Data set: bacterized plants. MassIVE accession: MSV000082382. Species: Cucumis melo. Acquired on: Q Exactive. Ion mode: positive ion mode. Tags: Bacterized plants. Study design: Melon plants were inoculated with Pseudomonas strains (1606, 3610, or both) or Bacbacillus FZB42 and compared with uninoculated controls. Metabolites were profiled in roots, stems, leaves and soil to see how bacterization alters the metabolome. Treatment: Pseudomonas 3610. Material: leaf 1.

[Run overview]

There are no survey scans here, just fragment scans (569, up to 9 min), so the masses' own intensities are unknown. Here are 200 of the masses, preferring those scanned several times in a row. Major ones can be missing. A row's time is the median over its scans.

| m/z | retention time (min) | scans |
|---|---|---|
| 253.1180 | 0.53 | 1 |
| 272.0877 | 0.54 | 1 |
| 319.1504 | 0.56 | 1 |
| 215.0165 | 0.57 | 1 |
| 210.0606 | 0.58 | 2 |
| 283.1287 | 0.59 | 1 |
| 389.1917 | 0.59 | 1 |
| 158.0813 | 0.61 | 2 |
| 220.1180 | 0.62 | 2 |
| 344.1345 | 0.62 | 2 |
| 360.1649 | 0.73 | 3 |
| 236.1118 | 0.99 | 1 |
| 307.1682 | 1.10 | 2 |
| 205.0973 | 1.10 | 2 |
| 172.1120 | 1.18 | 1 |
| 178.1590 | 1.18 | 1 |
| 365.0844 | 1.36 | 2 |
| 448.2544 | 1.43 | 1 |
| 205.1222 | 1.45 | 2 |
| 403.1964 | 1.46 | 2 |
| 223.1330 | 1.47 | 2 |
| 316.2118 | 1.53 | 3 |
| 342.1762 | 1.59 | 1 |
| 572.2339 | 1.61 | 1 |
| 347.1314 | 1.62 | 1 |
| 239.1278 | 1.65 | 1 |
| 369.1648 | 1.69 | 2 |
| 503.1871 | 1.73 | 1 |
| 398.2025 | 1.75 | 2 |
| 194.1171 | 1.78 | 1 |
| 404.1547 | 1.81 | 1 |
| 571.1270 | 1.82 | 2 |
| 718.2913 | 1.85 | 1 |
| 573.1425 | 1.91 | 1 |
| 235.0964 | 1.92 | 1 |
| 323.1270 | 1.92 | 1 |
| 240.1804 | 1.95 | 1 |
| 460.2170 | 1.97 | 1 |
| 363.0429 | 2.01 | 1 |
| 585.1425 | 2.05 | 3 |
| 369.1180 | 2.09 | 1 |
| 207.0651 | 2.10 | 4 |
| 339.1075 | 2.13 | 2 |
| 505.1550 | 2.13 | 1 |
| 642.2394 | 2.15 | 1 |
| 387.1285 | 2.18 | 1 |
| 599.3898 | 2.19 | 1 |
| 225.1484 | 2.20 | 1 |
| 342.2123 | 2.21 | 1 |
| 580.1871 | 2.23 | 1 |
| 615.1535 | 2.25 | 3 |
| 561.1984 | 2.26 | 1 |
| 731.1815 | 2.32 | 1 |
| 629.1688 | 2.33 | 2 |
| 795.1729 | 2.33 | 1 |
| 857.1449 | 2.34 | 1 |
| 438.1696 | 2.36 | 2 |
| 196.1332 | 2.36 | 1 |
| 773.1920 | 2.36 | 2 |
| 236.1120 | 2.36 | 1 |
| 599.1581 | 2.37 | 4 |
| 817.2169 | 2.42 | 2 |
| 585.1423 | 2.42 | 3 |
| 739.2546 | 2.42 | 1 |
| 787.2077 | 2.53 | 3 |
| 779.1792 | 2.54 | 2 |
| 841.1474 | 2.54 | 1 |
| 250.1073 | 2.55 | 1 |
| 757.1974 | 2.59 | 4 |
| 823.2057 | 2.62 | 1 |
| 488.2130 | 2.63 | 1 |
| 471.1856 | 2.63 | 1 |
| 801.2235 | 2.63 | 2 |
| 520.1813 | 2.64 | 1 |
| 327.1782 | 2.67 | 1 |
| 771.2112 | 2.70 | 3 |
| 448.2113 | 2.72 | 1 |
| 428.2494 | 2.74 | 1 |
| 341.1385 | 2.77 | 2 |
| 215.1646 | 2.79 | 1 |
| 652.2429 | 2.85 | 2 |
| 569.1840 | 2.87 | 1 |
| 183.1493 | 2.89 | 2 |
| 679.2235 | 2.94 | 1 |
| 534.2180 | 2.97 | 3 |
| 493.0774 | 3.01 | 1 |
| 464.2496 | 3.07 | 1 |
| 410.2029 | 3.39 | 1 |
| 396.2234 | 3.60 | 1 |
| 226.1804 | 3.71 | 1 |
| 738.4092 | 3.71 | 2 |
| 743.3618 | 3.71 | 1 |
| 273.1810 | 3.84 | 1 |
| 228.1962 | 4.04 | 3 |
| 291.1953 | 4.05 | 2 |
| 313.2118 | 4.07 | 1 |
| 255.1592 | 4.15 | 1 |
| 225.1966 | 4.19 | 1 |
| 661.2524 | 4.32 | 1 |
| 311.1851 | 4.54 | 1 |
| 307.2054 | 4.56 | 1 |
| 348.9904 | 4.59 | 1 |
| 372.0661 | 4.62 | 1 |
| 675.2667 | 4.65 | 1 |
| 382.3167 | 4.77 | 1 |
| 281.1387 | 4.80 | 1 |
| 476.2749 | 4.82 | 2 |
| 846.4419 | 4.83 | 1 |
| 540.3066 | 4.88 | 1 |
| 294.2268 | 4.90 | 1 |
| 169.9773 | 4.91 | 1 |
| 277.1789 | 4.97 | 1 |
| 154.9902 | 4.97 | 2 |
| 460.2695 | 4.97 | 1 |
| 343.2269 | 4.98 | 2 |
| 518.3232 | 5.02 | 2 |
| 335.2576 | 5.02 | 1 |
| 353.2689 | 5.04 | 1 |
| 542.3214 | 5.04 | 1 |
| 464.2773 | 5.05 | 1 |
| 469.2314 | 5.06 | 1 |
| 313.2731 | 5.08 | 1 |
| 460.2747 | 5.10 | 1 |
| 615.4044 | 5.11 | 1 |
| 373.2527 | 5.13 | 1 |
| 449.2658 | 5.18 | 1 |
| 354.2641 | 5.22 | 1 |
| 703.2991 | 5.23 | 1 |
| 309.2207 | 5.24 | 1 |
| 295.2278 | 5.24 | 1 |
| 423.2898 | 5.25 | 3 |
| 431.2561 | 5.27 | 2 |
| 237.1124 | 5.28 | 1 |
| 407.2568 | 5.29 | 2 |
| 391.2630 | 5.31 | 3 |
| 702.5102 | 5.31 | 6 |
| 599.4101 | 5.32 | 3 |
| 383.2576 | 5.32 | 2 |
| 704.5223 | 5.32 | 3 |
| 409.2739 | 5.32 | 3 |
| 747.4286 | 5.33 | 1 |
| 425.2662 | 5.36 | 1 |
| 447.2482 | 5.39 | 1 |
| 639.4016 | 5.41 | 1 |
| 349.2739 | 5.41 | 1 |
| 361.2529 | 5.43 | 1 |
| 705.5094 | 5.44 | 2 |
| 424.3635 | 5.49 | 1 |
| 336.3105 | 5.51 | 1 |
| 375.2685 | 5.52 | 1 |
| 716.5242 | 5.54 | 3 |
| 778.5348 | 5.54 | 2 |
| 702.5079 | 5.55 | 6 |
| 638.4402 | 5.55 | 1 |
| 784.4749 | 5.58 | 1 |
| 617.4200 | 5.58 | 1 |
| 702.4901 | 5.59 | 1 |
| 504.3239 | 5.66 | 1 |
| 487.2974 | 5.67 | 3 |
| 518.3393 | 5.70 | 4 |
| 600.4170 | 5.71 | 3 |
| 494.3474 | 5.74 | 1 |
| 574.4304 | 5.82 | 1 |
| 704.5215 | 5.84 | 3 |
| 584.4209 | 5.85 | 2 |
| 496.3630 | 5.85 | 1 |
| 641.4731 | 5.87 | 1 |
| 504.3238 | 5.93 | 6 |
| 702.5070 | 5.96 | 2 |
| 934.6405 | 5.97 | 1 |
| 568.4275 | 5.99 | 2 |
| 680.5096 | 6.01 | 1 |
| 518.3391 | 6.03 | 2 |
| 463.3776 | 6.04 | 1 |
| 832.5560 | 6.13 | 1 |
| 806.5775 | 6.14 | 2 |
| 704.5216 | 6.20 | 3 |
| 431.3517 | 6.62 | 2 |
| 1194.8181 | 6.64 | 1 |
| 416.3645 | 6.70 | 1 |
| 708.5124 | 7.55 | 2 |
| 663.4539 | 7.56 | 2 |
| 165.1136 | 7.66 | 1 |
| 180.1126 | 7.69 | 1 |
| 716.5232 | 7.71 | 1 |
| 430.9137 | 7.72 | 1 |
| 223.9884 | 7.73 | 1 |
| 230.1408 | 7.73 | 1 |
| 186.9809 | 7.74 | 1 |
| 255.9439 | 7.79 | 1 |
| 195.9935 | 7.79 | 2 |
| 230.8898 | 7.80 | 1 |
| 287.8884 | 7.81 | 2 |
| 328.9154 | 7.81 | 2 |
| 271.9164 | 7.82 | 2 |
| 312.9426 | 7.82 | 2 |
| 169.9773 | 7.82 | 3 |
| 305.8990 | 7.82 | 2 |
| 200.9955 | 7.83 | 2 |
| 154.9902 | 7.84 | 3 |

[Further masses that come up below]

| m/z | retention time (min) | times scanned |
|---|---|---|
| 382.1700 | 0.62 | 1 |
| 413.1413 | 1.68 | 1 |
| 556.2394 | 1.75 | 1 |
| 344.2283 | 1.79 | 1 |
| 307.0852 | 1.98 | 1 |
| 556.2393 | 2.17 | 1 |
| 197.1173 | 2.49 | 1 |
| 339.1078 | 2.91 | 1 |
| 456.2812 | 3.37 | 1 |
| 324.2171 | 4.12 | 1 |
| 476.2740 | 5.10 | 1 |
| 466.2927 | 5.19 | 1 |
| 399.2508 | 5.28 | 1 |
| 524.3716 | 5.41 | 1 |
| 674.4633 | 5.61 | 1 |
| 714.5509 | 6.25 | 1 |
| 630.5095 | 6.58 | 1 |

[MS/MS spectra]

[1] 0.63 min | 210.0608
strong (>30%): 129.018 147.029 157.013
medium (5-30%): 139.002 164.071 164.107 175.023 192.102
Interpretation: Neutral formula C6H8O7 ([M+NH4]+); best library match Citric acid, SMILES O=C(O)CC(O)(CC(=O)O)C(=O)O.

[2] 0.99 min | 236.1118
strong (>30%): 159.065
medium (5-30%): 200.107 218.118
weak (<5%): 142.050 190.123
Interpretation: Tentatively triacetin, CC(=O)OCC(COC(C)=O)OC(C)=O (C9H14O6, [M+NH4]+).
Candidates for C9H14O6 [M+NH4]+, with the chance of each: triacetin, CC(=O)OCC(COC(C)=O)OC(C)=O, p=0.54; 1,1-diacetyloxypropan-2-yl acetate, CC(=O)OC(C)C(OC(C)=O)OC(C)=O, p=0.04; other, p=0.42

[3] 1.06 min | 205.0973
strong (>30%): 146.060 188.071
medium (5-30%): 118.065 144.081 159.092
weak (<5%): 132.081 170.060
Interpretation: C11H12N2O2, seen as [M+H]+. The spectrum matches Tryptophan, NC(Cc1c[nH]c2ccccc12)C(=O)O (MSI level 2). The isomer O=C(O)CNCc1c[nH]c2ccccc12 fits about as well. Compound class: Organoheterocyclic compounds / Indoles and derivatives.

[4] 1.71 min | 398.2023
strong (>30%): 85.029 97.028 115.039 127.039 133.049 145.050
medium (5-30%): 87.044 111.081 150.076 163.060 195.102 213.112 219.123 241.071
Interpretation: Tentatively C=C(C)CCOC1OC(COC2OCC(O)C(O)C2O)C(O)C(O)C1O or a related isomer (C16H28O10, [M+NH4]+).
Candidates for C16H28O10 [M+NH4]+, with the chance of each: C=C(C)CCOC1OC(COC2OCC(O)C(O)C2O)C(O)C(O)C1O, p=0.08; C=C(C)CCOC1OC(COC2OC(CO)C(O)C2O)C(O)C(O)C1O, p=0.05; CCC=CCOC1OC(COC2OCC(O)C(O)C2O)C(O)C(O)C1O, p=0.05; other, p=0.82

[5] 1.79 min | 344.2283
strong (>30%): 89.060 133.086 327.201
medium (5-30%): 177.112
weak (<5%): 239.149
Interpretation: heptaethylene glycol, OCCOCCOCCOCCOCCOCCOCCO; C14H30O8, [M+NH4]+. No standard was run. Likely class: Organooxygen compounds.
Candidates for C14H30O8 [M+NH4]+, with the chance of each: heptaethylene glycol, OCCOCCOCCOCCOCCOCCOCCO, p=0.96; other, p=0.04

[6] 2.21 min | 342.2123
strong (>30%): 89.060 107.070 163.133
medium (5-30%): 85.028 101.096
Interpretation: Likely CCCCOCCOCCOC1OC(CO)C(O)C(O)C1O or a close isomer (C14H28O8, [M+NH4]+). Likely class: Organooxygen compounds.

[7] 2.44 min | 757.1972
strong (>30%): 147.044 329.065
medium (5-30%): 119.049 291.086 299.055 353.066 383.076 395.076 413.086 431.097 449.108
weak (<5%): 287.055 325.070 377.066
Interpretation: [M+H]+ of C36H36O18: Isoorientin 2''-[p-coumaroyl-(->6)-glucoside], O=C(C=Cc1ccc(O)cc1)OCC1OC(OC2C(c3c(O)cc4oc(-c5ccc(O)c(O)c5)cc(=O)c4c3O)OC(CO)C(O)C2O)C(O)C(O)C1O, or an isomer much like it. Likely class: Flavonoids.
Candidates for C36H36O18 [M+H]+, with the chance of each: Isoorientin 2''-[p-coumaroyl-(->6)-glucoside], O=C(C=Cc1ccc(O)cc1)OCC1OC(OC2C(c3c(O)cc4oc(-c5ccc(O)c(O)c5)cc(=O)c4c3O)OC(CO)C(O)C2O)C(O)C(O)C1O, p=0.10; O=C(C=Cc1ccc(O)cc1)OCC1OC(Oc2cc3oc(-c4ccc(O)c(O)c4)cc(=O)c3c(O)c2C2OC(CO)C(O)C(O)C2O)C(O)C(O)C1O (in silico), p=0.07; other, p=0.83

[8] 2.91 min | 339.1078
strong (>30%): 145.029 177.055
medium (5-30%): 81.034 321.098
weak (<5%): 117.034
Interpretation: Tentatively HY-N2723, COc1cc(C=CC(=O)OCC2OC(O)C(O)C(O)C2O)ccc1O or a related isomer (C16H20O9, [M+H-H2O]+). Likely class: Cinnamic acids and derivatives.
Candidates for C16H20O9 [M+H-H2O]+, with the chance of each: HY-N2723, COc1cc(C=CC(=O)OCC2OC(O)C(O)C(O)C2O)ccc1O, p=0.19; Feruloyl Hexoside, COc1cc(C=CC(=O)OC2OC(CO)C(O)C(O)C2O)ccc1O, p=0.14; other, p=0.67

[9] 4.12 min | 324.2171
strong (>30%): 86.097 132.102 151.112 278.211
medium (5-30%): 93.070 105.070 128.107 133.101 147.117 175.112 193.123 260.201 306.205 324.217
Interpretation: Putatively JA-L-Ile (C18H29NO4, [M+H]+): CCC=CCC1C(=O)CCC1CC(=O)NC(C(=O)O)C(C)CC Isomers are not excluded.

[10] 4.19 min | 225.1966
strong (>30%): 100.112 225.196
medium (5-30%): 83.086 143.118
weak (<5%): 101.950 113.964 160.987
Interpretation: Dicyclohexylurea, O=C(NC1CCCCC1)NC1CCCCC1; C13H24N2O, [M+H]+. No standard was run. Likely class: Organic carbonic acids and derivatives.
Candidates for C13H24N2O [M+H]+, with the chance of each: Dicyclohexylurea, O=C(NC1CCCCC1)NC1CCCCC1, p=0.98; other, p=0.02

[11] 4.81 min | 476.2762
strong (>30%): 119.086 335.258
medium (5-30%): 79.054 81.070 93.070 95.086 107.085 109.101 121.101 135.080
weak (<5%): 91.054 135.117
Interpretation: Fragments are those of a lysophosphatidylethanolamine. Mass fits LPE 18:3, C23H42NO7P, as [M+H]+.

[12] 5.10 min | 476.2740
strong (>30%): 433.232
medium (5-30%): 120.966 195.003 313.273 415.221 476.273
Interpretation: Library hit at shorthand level: LPE 16:0 | C21H44NO7P | [M+Na]+. Class: lysophosphatidylethanolamine.

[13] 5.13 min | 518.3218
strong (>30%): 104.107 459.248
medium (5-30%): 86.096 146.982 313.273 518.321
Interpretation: LPC 16:0, C24H50NO7P, [M+Na]+ (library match).

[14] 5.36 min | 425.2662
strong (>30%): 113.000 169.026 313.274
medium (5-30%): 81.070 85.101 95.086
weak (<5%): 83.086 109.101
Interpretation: Tentatively CCCCCCCCCCCCCCCC(=O)OCC(O)COP(=O)(O)OC or a related isomer (C20H41O7P, [M+H]+). Likely class: Glycerophospholipids.

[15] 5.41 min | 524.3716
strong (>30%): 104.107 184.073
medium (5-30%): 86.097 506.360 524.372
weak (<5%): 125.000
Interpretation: lysophosphatidylcholine; LPC 18:0; C26H54NO7P; [M+H]+.

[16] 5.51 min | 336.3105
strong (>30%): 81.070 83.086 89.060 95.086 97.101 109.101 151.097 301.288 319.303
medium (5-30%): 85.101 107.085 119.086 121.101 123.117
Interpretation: Likely Triethylene Glycol Monododecyl Ether, CCCCCCCCCCCCOCCOCCOCCO or a close isomer (C18H38O4, [M+NH4]+).

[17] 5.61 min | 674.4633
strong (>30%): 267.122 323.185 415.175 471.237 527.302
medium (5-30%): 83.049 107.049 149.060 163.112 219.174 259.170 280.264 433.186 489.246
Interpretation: Likely CC(C)(C)c1cc(CCC(=O)OCC(CO)(CO)COC(=O)CCc2cc(C(C)(C)C)c(O)c(C(C)(C)C)c2)cc(C(C)(C)C)c1O (C39H60O8, [M+NH4]+). Likely class: Benzene and substituted derivatives.
Candidates for C39H60O8 [M+NH4]+, with the chance of each: CC(C)(C)c1cc(CCC(=O)OCC(CO)(CO)COC(=O)CCc2cc(C(C)(C)C)c(O)c(C(C)(C)C)c2)cc(C(C)(C)C)c1O, p=0.77; other, p=0.23

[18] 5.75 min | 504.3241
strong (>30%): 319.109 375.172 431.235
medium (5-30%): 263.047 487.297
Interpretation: Tentatively CC(C)(C)c1cc2c(c(C(C)(C)C)c1)OP(=O)(O)Oc1c(cc(C(C)(C)C)cc1C(C)(C)C)C2 (C29H43O4P, [M+NH4]+).
Candidates for C29H43O4P [M+NH4]+, with the chance of each: CC(C)(C)c1cc2c(c(C(C)(C)C)c1)OP(=O)(O)Oc1c(cc(C(C)(C)C)cc1C(C)(C)C)C2, p=0.63; other, p=0.37

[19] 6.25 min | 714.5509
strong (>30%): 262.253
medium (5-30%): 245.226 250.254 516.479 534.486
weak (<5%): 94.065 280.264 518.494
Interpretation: Likely the lipid HexCer 34:2;O3 (C40H75NO9, [M+H]+).

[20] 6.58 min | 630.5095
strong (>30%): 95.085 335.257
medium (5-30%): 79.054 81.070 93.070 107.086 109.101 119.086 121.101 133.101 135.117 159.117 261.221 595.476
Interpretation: The fragments point to diacylglycerol: DG 18:3_18:3, C39H64O5, [M+NH4]+.

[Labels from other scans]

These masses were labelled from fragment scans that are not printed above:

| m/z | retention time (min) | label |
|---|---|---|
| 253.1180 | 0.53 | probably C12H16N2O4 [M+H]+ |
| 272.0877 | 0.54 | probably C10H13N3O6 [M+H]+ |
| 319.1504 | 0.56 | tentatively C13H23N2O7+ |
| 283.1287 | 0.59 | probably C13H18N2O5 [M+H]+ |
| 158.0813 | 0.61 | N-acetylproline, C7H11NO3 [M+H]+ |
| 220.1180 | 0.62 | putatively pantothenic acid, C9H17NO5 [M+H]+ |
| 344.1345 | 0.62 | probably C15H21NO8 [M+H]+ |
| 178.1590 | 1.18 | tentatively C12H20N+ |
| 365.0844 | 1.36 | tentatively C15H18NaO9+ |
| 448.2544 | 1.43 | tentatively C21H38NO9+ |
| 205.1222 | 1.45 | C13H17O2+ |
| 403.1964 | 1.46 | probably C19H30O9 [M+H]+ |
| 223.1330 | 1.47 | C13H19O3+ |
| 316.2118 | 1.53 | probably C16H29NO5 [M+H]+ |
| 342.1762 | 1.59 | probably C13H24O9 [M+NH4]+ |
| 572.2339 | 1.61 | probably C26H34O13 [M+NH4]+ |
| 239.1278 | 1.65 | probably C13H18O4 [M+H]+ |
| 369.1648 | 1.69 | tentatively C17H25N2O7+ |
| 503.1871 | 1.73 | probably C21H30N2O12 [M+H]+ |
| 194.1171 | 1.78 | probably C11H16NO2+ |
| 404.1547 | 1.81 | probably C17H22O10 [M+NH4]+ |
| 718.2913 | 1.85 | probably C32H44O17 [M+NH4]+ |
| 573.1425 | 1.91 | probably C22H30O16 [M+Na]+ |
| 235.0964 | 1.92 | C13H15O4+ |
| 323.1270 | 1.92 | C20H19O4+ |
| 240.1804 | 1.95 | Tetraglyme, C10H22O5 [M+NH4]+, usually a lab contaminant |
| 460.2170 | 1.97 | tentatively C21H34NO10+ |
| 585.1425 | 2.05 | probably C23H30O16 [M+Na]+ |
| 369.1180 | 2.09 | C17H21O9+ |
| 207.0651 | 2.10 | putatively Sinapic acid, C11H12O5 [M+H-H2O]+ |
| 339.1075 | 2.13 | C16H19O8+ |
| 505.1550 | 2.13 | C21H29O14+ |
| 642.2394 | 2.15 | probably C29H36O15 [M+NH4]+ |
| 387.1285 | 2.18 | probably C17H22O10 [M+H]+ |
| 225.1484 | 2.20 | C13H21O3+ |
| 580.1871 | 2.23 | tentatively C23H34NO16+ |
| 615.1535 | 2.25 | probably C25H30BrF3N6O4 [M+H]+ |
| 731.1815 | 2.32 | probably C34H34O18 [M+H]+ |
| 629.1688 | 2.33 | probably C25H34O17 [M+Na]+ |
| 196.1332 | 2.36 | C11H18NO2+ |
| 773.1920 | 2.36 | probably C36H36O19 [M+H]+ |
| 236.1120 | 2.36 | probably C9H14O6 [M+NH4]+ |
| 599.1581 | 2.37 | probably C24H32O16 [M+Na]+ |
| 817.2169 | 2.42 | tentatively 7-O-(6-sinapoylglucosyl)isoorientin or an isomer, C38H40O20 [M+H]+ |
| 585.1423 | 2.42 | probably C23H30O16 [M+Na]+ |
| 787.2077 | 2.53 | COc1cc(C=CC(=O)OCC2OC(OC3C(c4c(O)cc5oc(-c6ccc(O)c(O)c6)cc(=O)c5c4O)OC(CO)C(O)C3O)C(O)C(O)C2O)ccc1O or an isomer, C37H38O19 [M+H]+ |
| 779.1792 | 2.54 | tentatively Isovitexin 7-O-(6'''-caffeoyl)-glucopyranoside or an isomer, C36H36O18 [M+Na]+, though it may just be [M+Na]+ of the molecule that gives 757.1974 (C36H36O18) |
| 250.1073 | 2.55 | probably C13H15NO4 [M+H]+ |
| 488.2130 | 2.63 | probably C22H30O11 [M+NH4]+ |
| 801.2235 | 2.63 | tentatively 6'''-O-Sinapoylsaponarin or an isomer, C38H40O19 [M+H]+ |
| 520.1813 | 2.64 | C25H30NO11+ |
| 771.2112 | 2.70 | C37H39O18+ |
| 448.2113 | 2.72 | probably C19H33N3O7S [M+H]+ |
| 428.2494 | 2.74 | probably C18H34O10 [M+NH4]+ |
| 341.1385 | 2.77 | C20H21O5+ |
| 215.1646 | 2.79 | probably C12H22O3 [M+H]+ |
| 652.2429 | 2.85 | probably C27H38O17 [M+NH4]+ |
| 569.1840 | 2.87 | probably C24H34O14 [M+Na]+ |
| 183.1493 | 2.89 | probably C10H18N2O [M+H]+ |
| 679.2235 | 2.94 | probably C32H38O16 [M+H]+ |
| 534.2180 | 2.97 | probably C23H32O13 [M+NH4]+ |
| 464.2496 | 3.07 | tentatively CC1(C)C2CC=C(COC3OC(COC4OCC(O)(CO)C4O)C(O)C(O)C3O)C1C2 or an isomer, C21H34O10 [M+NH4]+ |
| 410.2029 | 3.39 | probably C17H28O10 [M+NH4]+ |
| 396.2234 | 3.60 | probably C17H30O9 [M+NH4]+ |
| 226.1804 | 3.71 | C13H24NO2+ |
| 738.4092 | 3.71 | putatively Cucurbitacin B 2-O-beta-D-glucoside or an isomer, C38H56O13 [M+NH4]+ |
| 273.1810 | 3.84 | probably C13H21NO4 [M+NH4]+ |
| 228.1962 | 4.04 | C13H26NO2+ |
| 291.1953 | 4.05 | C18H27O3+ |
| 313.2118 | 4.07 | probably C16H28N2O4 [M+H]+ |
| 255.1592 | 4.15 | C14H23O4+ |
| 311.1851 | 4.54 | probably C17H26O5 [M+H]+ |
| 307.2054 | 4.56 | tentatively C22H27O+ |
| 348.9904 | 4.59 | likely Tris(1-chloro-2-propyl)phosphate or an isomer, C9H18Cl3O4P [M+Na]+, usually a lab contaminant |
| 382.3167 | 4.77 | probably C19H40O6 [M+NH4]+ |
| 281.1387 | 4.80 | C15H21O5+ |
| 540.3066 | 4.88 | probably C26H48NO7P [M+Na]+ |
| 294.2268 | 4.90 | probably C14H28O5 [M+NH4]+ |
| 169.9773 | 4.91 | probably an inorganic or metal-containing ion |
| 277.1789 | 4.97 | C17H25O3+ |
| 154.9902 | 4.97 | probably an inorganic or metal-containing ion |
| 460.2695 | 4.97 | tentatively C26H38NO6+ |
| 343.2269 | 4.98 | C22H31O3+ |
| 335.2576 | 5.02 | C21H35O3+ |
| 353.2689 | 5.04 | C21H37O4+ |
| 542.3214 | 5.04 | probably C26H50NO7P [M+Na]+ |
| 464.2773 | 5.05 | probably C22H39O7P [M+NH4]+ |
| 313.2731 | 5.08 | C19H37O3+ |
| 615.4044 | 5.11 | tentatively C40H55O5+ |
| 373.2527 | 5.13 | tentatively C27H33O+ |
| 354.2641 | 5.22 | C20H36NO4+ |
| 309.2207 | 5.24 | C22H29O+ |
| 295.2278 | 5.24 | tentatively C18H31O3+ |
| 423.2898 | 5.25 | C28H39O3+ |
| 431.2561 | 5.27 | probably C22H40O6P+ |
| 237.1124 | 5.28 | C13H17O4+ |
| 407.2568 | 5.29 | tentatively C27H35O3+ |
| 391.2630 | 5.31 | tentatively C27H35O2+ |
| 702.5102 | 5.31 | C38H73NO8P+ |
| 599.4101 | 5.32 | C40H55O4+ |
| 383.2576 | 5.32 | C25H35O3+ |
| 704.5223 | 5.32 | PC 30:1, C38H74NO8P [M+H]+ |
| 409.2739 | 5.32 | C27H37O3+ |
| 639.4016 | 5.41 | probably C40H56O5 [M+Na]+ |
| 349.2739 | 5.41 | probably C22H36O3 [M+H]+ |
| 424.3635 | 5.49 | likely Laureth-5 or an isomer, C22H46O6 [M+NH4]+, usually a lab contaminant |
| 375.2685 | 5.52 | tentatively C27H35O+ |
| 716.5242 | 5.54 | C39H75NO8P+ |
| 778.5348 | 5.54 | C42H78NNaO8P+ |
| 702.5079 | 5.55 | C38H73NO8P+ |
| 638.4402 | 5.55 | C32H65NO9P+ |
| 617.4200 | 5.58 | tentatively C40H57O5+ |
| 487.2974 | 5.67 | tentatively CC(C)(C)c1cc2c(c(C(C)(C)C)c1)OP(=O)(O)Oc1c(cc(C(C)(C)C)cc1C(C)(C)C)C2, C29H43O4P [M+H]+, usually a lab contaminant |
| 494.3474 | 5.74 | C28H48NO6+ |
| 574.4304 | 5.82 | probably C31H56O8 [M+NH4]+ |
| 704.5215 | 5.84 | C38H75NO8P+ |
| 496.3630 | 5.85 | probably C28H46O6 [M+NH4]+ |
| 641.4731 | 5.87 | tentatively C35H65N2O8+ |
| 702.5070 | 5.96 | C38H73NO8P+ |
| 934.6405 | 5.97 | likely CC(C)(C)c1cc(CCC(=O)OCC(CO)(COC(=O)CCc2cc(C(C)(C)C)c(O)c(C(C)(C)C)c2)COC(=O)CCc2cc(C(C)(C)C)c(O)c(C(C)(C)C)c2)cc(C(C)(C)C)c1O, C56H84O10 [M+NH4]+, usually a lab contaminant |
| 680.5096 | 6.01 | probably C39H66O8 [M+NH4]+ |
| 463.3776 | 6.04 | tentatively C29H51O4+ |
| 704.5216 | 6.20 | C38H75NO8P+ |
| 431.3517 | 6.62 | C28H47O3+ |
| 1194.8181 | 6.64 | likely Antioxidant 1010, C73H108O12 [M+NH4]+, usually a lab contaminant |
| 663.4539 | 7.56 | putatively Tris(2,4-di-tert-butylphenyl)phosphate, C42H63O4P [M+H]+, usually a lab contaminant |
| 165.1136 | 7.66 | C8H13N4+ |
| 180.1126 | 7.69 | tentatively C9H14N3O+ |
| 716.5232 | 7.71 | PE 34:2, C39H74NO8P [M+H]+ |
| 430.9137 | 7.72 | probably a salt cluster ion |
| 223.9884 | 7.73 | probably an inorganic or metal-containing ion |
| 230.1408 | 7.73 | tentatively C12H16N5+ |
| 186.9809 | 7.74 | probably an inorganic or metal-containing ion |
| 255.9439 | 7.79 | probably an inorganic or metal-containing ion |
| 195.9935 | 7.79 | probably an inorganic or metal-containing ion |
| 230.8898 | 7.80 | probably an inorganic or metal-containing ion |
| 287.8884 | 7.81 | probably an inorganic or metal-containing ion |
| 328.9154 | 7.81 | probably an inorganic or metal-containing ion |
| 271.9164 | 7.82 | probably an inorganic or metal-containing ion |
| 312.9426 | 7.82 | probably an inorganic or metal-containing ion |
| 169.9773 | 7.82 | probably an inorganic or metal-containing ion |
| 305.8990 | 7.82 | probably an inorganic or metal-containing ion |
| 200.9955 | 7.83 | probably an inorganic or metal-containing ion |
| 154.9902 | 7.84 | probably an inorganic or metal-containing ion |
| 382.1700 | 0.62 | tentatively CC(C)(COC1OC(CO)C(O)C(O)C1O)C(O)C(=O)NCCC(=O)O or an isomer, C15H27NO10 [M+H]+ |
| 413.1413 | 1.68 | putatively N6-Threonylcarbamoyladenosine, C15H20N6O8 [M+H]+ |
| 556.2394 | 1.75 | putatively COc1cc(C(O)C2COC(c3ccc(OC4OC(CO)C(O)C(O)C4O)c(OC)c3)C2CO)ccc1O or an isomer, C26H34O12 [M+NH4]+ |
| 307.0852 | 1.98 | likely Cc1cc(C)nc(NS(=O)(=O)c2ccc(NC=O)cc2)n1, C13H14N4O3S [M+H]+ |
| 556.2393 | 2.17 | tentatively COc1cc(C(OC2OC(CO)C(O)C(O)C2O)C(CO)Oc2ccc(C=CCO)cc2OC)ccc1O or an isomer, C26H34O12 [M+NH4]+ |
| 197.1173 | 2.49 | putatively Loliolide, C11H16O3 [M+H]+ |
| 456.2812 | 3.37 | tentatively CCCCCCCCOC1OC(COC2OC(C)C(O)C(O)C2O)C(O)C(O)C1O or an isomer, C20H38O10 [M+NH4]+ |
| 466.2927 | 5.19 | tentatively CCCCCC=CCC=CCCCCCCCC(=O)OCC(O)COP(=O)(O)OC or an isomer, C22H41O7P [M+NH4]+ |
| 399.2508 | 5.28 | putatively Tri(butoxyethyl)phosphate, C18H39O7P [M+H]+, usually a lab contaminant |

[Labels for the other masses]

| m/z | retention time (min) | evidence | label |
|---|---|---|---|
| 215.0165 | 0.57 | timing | probably [M+Na]+ of the molecule that gives 210.0606 (putatively Citric acid) |
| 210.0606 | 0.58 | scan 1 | putatively Citric acid, C6H8O7 [M+NH4]+ |
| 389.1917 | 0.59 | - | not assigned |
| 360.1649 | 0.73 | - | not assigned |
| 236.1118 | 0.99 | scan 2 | tentatively triacetin, C9H14O6 [M+NH4]+ |
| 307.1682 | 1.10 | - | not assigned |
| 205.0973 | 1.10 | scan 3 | putatively Tryptophan or an isomer, C11H12N2O2 [M+H]+ |
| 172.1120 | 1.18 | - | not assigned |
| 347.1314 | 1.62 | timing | probably [M+Na]+ of the molecule that gives 342.1762 (C13H24O9) |
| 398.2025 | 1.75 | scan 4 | tentatively C=C(C)CCOC1OC(COC2OCC(O)C(O)C2O)C(O)C(O)C1O or an isomer, C16H28O10 [M+NH4]+ |
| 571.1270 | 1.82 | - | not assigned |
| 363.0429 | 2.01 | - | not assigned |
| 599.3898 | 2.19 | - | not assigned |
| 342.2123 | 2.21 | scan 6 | likely CCCCOCCOCCOC1OC(CO)C(O)C(O)C1O or an isomer, C14H28O8 [M+NH4]+, usually a lab contaminant |
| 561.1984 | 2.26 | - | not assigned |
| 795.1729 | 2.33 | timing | probably [M+Na]+ of the molecule that gives 773.1920 (C36H36O19) |
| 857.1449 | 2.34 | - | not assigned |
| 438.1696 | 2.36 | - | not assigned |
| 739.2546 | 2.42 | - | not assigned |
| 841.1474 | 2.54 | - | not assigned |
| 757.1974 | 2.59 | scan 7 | Isoorientin 2''-[p-coumaroyl-(->6)-glucoside] or an isomer, C36H36O18 [M+H]+ |
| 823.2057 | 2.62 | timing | probably [M+Na]+ of the molecule that gives 801.2235 (tentatively 6'''-O-Sinapoylsaponarin or an isomer) |
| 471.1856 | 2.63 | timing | probably [M+H]+ of the molecule that gives 488.2130 (C22H30O11) |
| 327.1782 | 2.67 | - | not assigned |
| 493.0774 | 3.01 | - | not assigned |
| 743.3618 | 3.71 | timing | probably [M+Na]+ of the molecule that gives 738.4092 (putatively Cucurbitacin B 2-O-beta-D-glucoside or an isomer) |
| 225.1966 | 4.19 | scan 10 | Dicyclohexylurea, C13H24N2O [M+H]+, usually a lab contaminant |
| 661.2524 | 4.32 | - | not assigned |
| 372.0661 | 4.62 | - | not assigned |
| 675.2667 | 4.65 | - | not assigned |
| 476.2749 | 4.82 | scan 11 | LPE 18:3, C23H42NO7P [M+H]+ |
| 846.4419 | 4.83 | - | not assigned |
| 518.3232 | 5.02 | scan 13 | putatively LPC 16:0, C24H50NO7P [M+Na]+ |
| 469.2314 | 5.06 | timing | probably [M+Na]+ of the molecule that gives 464.2773 (C22H39O7P) |
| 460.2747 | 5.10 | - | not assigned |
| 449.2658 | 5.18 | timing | probably [M+H]+ of the molecule that gives 466.2927 (tentatively CCCCCC=CCC=CCCCCCCCC(=O)OCC(O)COP(=O)(O)OC or an isomer) |
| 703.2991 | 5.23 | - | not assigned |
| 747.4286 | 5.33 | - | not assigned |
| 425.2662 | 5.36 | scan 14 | tentatively CCCCCCCCCCCCCCCC(=O)OCC(O)COP(=O)(O)OC or an isomer, C20H41O7P [M+H]+ |
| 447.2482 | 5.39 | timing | probably [M+Na]+ of the molecule that gives 425.2662 (tentatively CCCCCCCCCCCCCCCC(=O)OCC(O)COP(=O)(O)OC or an isomer) |
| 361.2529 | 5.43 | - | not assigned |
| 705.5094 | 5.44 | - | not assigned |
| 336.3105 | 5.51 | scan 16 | likely Triethylene Glycol Monododecyl Ether or an isomer, C18H38O4 [M+NH4]+, usually a lab contaminant |
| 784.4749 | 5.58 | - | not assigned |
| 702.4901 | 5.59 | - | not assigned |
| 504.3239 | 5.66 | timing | probably [M+NH4]+ of the molecule that gives 487.2974 (C29H43O4P), usually a lab contaminant |
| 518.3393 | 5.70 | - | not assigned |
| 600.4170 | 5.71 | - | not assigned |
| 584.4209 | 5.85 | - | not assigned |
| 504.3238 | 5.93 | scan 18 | tentatively CC(C)(C)c1cc2c(c(C(C)(C)C)c1)OP(=O)(O)Oc1c(cc(C(C)(C)C)cc1C(C)(C)C)C2, C29H43O4P [M+NH4]+, usually a lab contaminant |
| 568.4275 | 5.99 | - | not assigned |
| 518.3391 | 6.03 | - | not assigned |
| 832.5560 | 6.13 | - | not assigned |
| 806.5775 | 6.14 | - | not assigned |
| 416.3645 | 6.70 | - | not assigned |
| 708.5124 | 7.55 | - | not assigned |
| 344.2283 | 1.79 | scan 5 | heptaethylene glycol, C14H30O8 [M+NH4]+, usually a lab contaminant |
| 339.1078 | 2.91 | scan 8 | tentatively HY-N2723 or an isomer, C16H20O9 [M+H-H2O]+ |
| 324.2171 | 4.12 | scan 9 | putatively JA-L-Ile or an isomer, C18H29NO4 [M+H]+ |
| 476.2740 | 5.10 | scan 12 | putatively LPE 16:0, C21H44NO7P [M+Na]+ |
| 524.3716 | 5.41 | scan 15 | LPC 18:0, C26H54NO7P [M+H]+ |
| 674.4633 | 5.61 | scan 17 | likely CC(C)(C)c1cc(CCC(=O)OCC(CO)(CO)COC(=O)CCc2cc(C(C)(C)C)c(O)c(C(C)(C)C)c2)cc(C(C)(C)C)c1O, C39H60O8 [M+NH4]+, usually a lab contaminant |
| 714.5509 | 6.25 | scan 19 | likely HexCer 34:2;O3, C40H75NO9 [M+H]+ |
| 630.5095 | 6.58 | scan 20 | DG 18:3_18:3, C39H64O5 [M+NH4]+ |

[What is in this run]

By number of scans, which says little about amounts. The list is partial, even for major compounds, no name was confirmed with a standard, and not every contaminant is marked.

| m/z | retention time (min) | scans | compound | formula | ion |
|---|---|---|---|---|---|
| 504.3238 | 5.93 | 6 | tentatively CC(C)(C)c1cc2c(c(C(C)(C)C)c1)OP(=O)(O)Oc1c(cc(C(C)(C)C)cc1C(C)(C)C)C2, usually a lab contaminant | C29H43O4P | [M+NH4]+ |
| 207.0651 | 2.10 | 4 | putatively Sinapic acid | C11H12O5 | [M+H-H2O]+ |
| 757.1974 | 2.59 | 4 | Isoorientin 2''-[p-coumaroyl-(->6)-glucoside] or an isomer | C36H36O18 | [M+H]+ |
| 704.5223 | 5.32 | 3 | PC 30:1 | C38H74NO8P | [M+H]+ |
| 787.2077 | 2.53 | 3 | COc1cc(C=CC(=O)OCC2OC(OC3C(c4c(O)cc5oc(-c6ccc(O)c(O)c6)cc(=O)c5c4O)OC(CO)C(O)C3O)C(O)C(O)C2O)ccc1O or an isomer | C37H38O19 | [M+H]+ |
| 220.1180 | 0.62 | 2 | putatively pantothenic acid | C9H17NO5 | [M+H]+ |
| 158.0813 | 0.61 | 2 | N-acetylproline | C7H11NO3 | [M+H]+ |
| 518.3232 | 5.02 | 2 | putatively LPC 16:0 | C24H50NO7P | [M+Na]+ |
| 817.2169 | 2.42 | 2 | tentatively 7-O-(6-sinapoylglucosyl)isoorientin or an isomer | C38H40O20 | [M+H]+ |
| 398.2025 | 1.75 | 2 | tentatively C=C(C)CCOC1OC(COC2OCC(O)C(O)C2O)C(O)C(O)C1O or an isomer | C16H28O10 | [M+NH4]+ |
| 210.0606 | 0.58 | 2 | putatively Citric acid | C6H8O7 | [M+NH4]+ |
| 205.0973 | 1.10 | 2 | putatively Tryptophan or an isomer | C11H12N2O2 | [M+H]+ |
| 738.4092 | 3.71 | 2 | putatively Cucurbitacin B 2-O-beta-D-glucoside or an isomer | C38H56O13 | [M+NH4]+ |
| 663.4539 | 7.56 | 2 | putatively Tris(2,4-di-tert-butylphenyl)phosphate, usually a lab contaminant | C42H63O4P | [M+H]+ |
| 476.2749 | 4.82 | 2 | LPE 18:3 | C23H42NO7P | [M+H]+ |
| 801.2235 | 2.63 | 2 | tentatively 6'''-O-Sinapoylsaponarin or an isomer | C38H40O19 | [M+H]+ |
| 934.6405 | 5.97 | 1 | likely CC(C)(C)c1cc(CCC(=O)OCC(CO)(COC(=O)CCc2cc(C(C)(C)C)c(O)c(C(C)(C)C)c2)COC(=O)CCc2cc(C(C)(C)C)c(O)c(C(C)(C)C)c2)cc(C(C)(C)C)c1O, usually a lab contaminant | C56H84O10 | [M+NH4]+ |
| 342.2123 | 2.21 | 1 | likely CCCCOCCOCCOC1OC(CO)C(O)C(O)C1O or an isomer, usually a lab contaminant | C14H28O8 | [M+NH4]+ |
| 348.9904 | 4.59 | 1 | likely Tris(1-chloro-2-propyl)phosphate or an isomer, usually a lab contaminant | C9H18Cl3O4P | [M+Na]+ |
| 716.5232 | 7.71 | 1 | PE 34:2 | C39H74NO8P | [M+H]+ |
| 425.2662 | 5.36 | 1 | tentatively CCCCCCCCCCCCCCCC(=O)OCC(O)COP(=O)(O)OC or an isomer | C20H41O7P | [M+H]+ |
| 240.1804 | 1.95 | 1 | Tetraglyme, usually a lab contaminant | C10H22O5 | [M+NH4]+ |
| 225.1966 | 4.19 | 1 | Dicyclohexylurea, usually a lab contaminant | C13H24N2O | [M+H]+ |
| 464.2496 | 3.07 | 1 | tentatively CC1(C)C2CC=C(COC3OC(COC4OCC(O)(CO)C4O)C(O)C(O)C3O)C1C2 or an isomer | C21H34O10 | [M+NH4]+ |
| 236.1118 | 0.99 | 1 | tentatively triacetin | C9H14O6 | [M+NH4]+ |
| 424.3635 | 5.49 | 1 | likely Laureth-5 or an isomer, usually a lab contaminant | C22H46O6 | [M+NH4]+ |
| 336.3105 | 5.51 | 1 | likely Triethylene Glycol Monododecyl Ether or an isomer, usually a lab contaminant | C18H38O4 | [M+NH4]+ |
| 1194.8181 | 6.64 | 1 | likely Antioxidant 1010, usually a lab contaminant | C73H108O12 | [M+NH4]+ |
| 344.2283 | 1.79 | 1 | heptaethylene glycol, usually a lab contaminant | C14H30O8 | [M+NH4]+ |
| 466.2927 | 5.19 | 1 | tentatively CCCCCC=CCC=CCCCCCCCC(=O)OCC(O)COP(=O)(O)OC or an isomer | C22H41O7P | [M+NH4]+ |
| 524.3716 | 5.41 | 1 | LPC 18:0 | C26H54NO7P | [M+H]+ |
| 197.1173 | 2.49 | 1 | putatively Loliolide | C11H16O3 | [M+H]+ |
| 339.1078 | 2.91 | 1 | tentatively HY-N2723 or an isomer | C16H20O9 | [M+H-H2O]+ |
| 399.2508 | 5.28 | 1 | putatively Tri(butoxyethyl)phosphate, usually a lab contaminant | C18H39O7P | [M+H]+ |
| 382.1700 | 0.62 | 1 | tentatively CC(C)(COC1OC(CO)C(O)C(O)C1O)C(O)C(=O)NCCC(=O)O or an isomer | C15H27NO10 | [M+H]+ |
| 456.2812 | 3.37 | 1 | tentatively CCCCCCCCOC1OC(COC2OC(C)C(O)C(O)C2O)C(O)C(O)C1O or an isomer | C20H38O10 | [M+NH4]+ |
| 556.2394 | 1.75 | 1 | putatively COc1cc(C(O)C2COC(c3ccc(OC4OC(CO)C(O)C(O)C4O)c(OC)c3)C2CO)ccc1O or an isomer | C26H34O12 | [M+NH4]+ |
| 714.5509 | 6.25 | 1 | likely HexCer 34:2;O3 | C40H75NO9 | [M+H]+ |
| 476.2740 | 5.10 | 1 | putatively LPE 16:0 | C21H44NO7P | [M+Na]+ |
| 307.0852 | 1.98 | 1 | likely Cc1cc(C)nc(NS(=O)(=O)c2ccc(NC=O)cc2)n1 | C13H14N4O3S | [M+H]+ |
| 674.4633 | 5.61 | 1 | likely CC(C)(C)c1cc(CCC(=O)OCC(CO)(CO)COC(=O)CCc2cc(C(C)(C)C)c(O)c(C(C)(C)C)c2)cc(C(C)(C)C)c1O, usually a lab contaminant | C39H60O8 | [M+NH4]+ |
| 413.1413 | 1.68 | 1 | putatively N6-Threonylcarbamoyladenosine | C15H20N6O8 | [M+H]+ |
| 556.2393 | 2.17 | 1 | tentatively COc1cc(C(OC2OC(CO)C(O)C(O)C2O)C(CO)Oc2ccc(C=CCO)cc2OC)ccc1O or an isomer | C26H34O12 | [M+NH4]+ |
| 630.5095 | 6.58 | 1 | DG 18:3_18:3 | C39H64O5 | [M+NH4]+ |
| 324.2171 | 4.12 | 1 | putatively JA-L-Ile or an isomer | C18H29NO4 | [M+H]+ |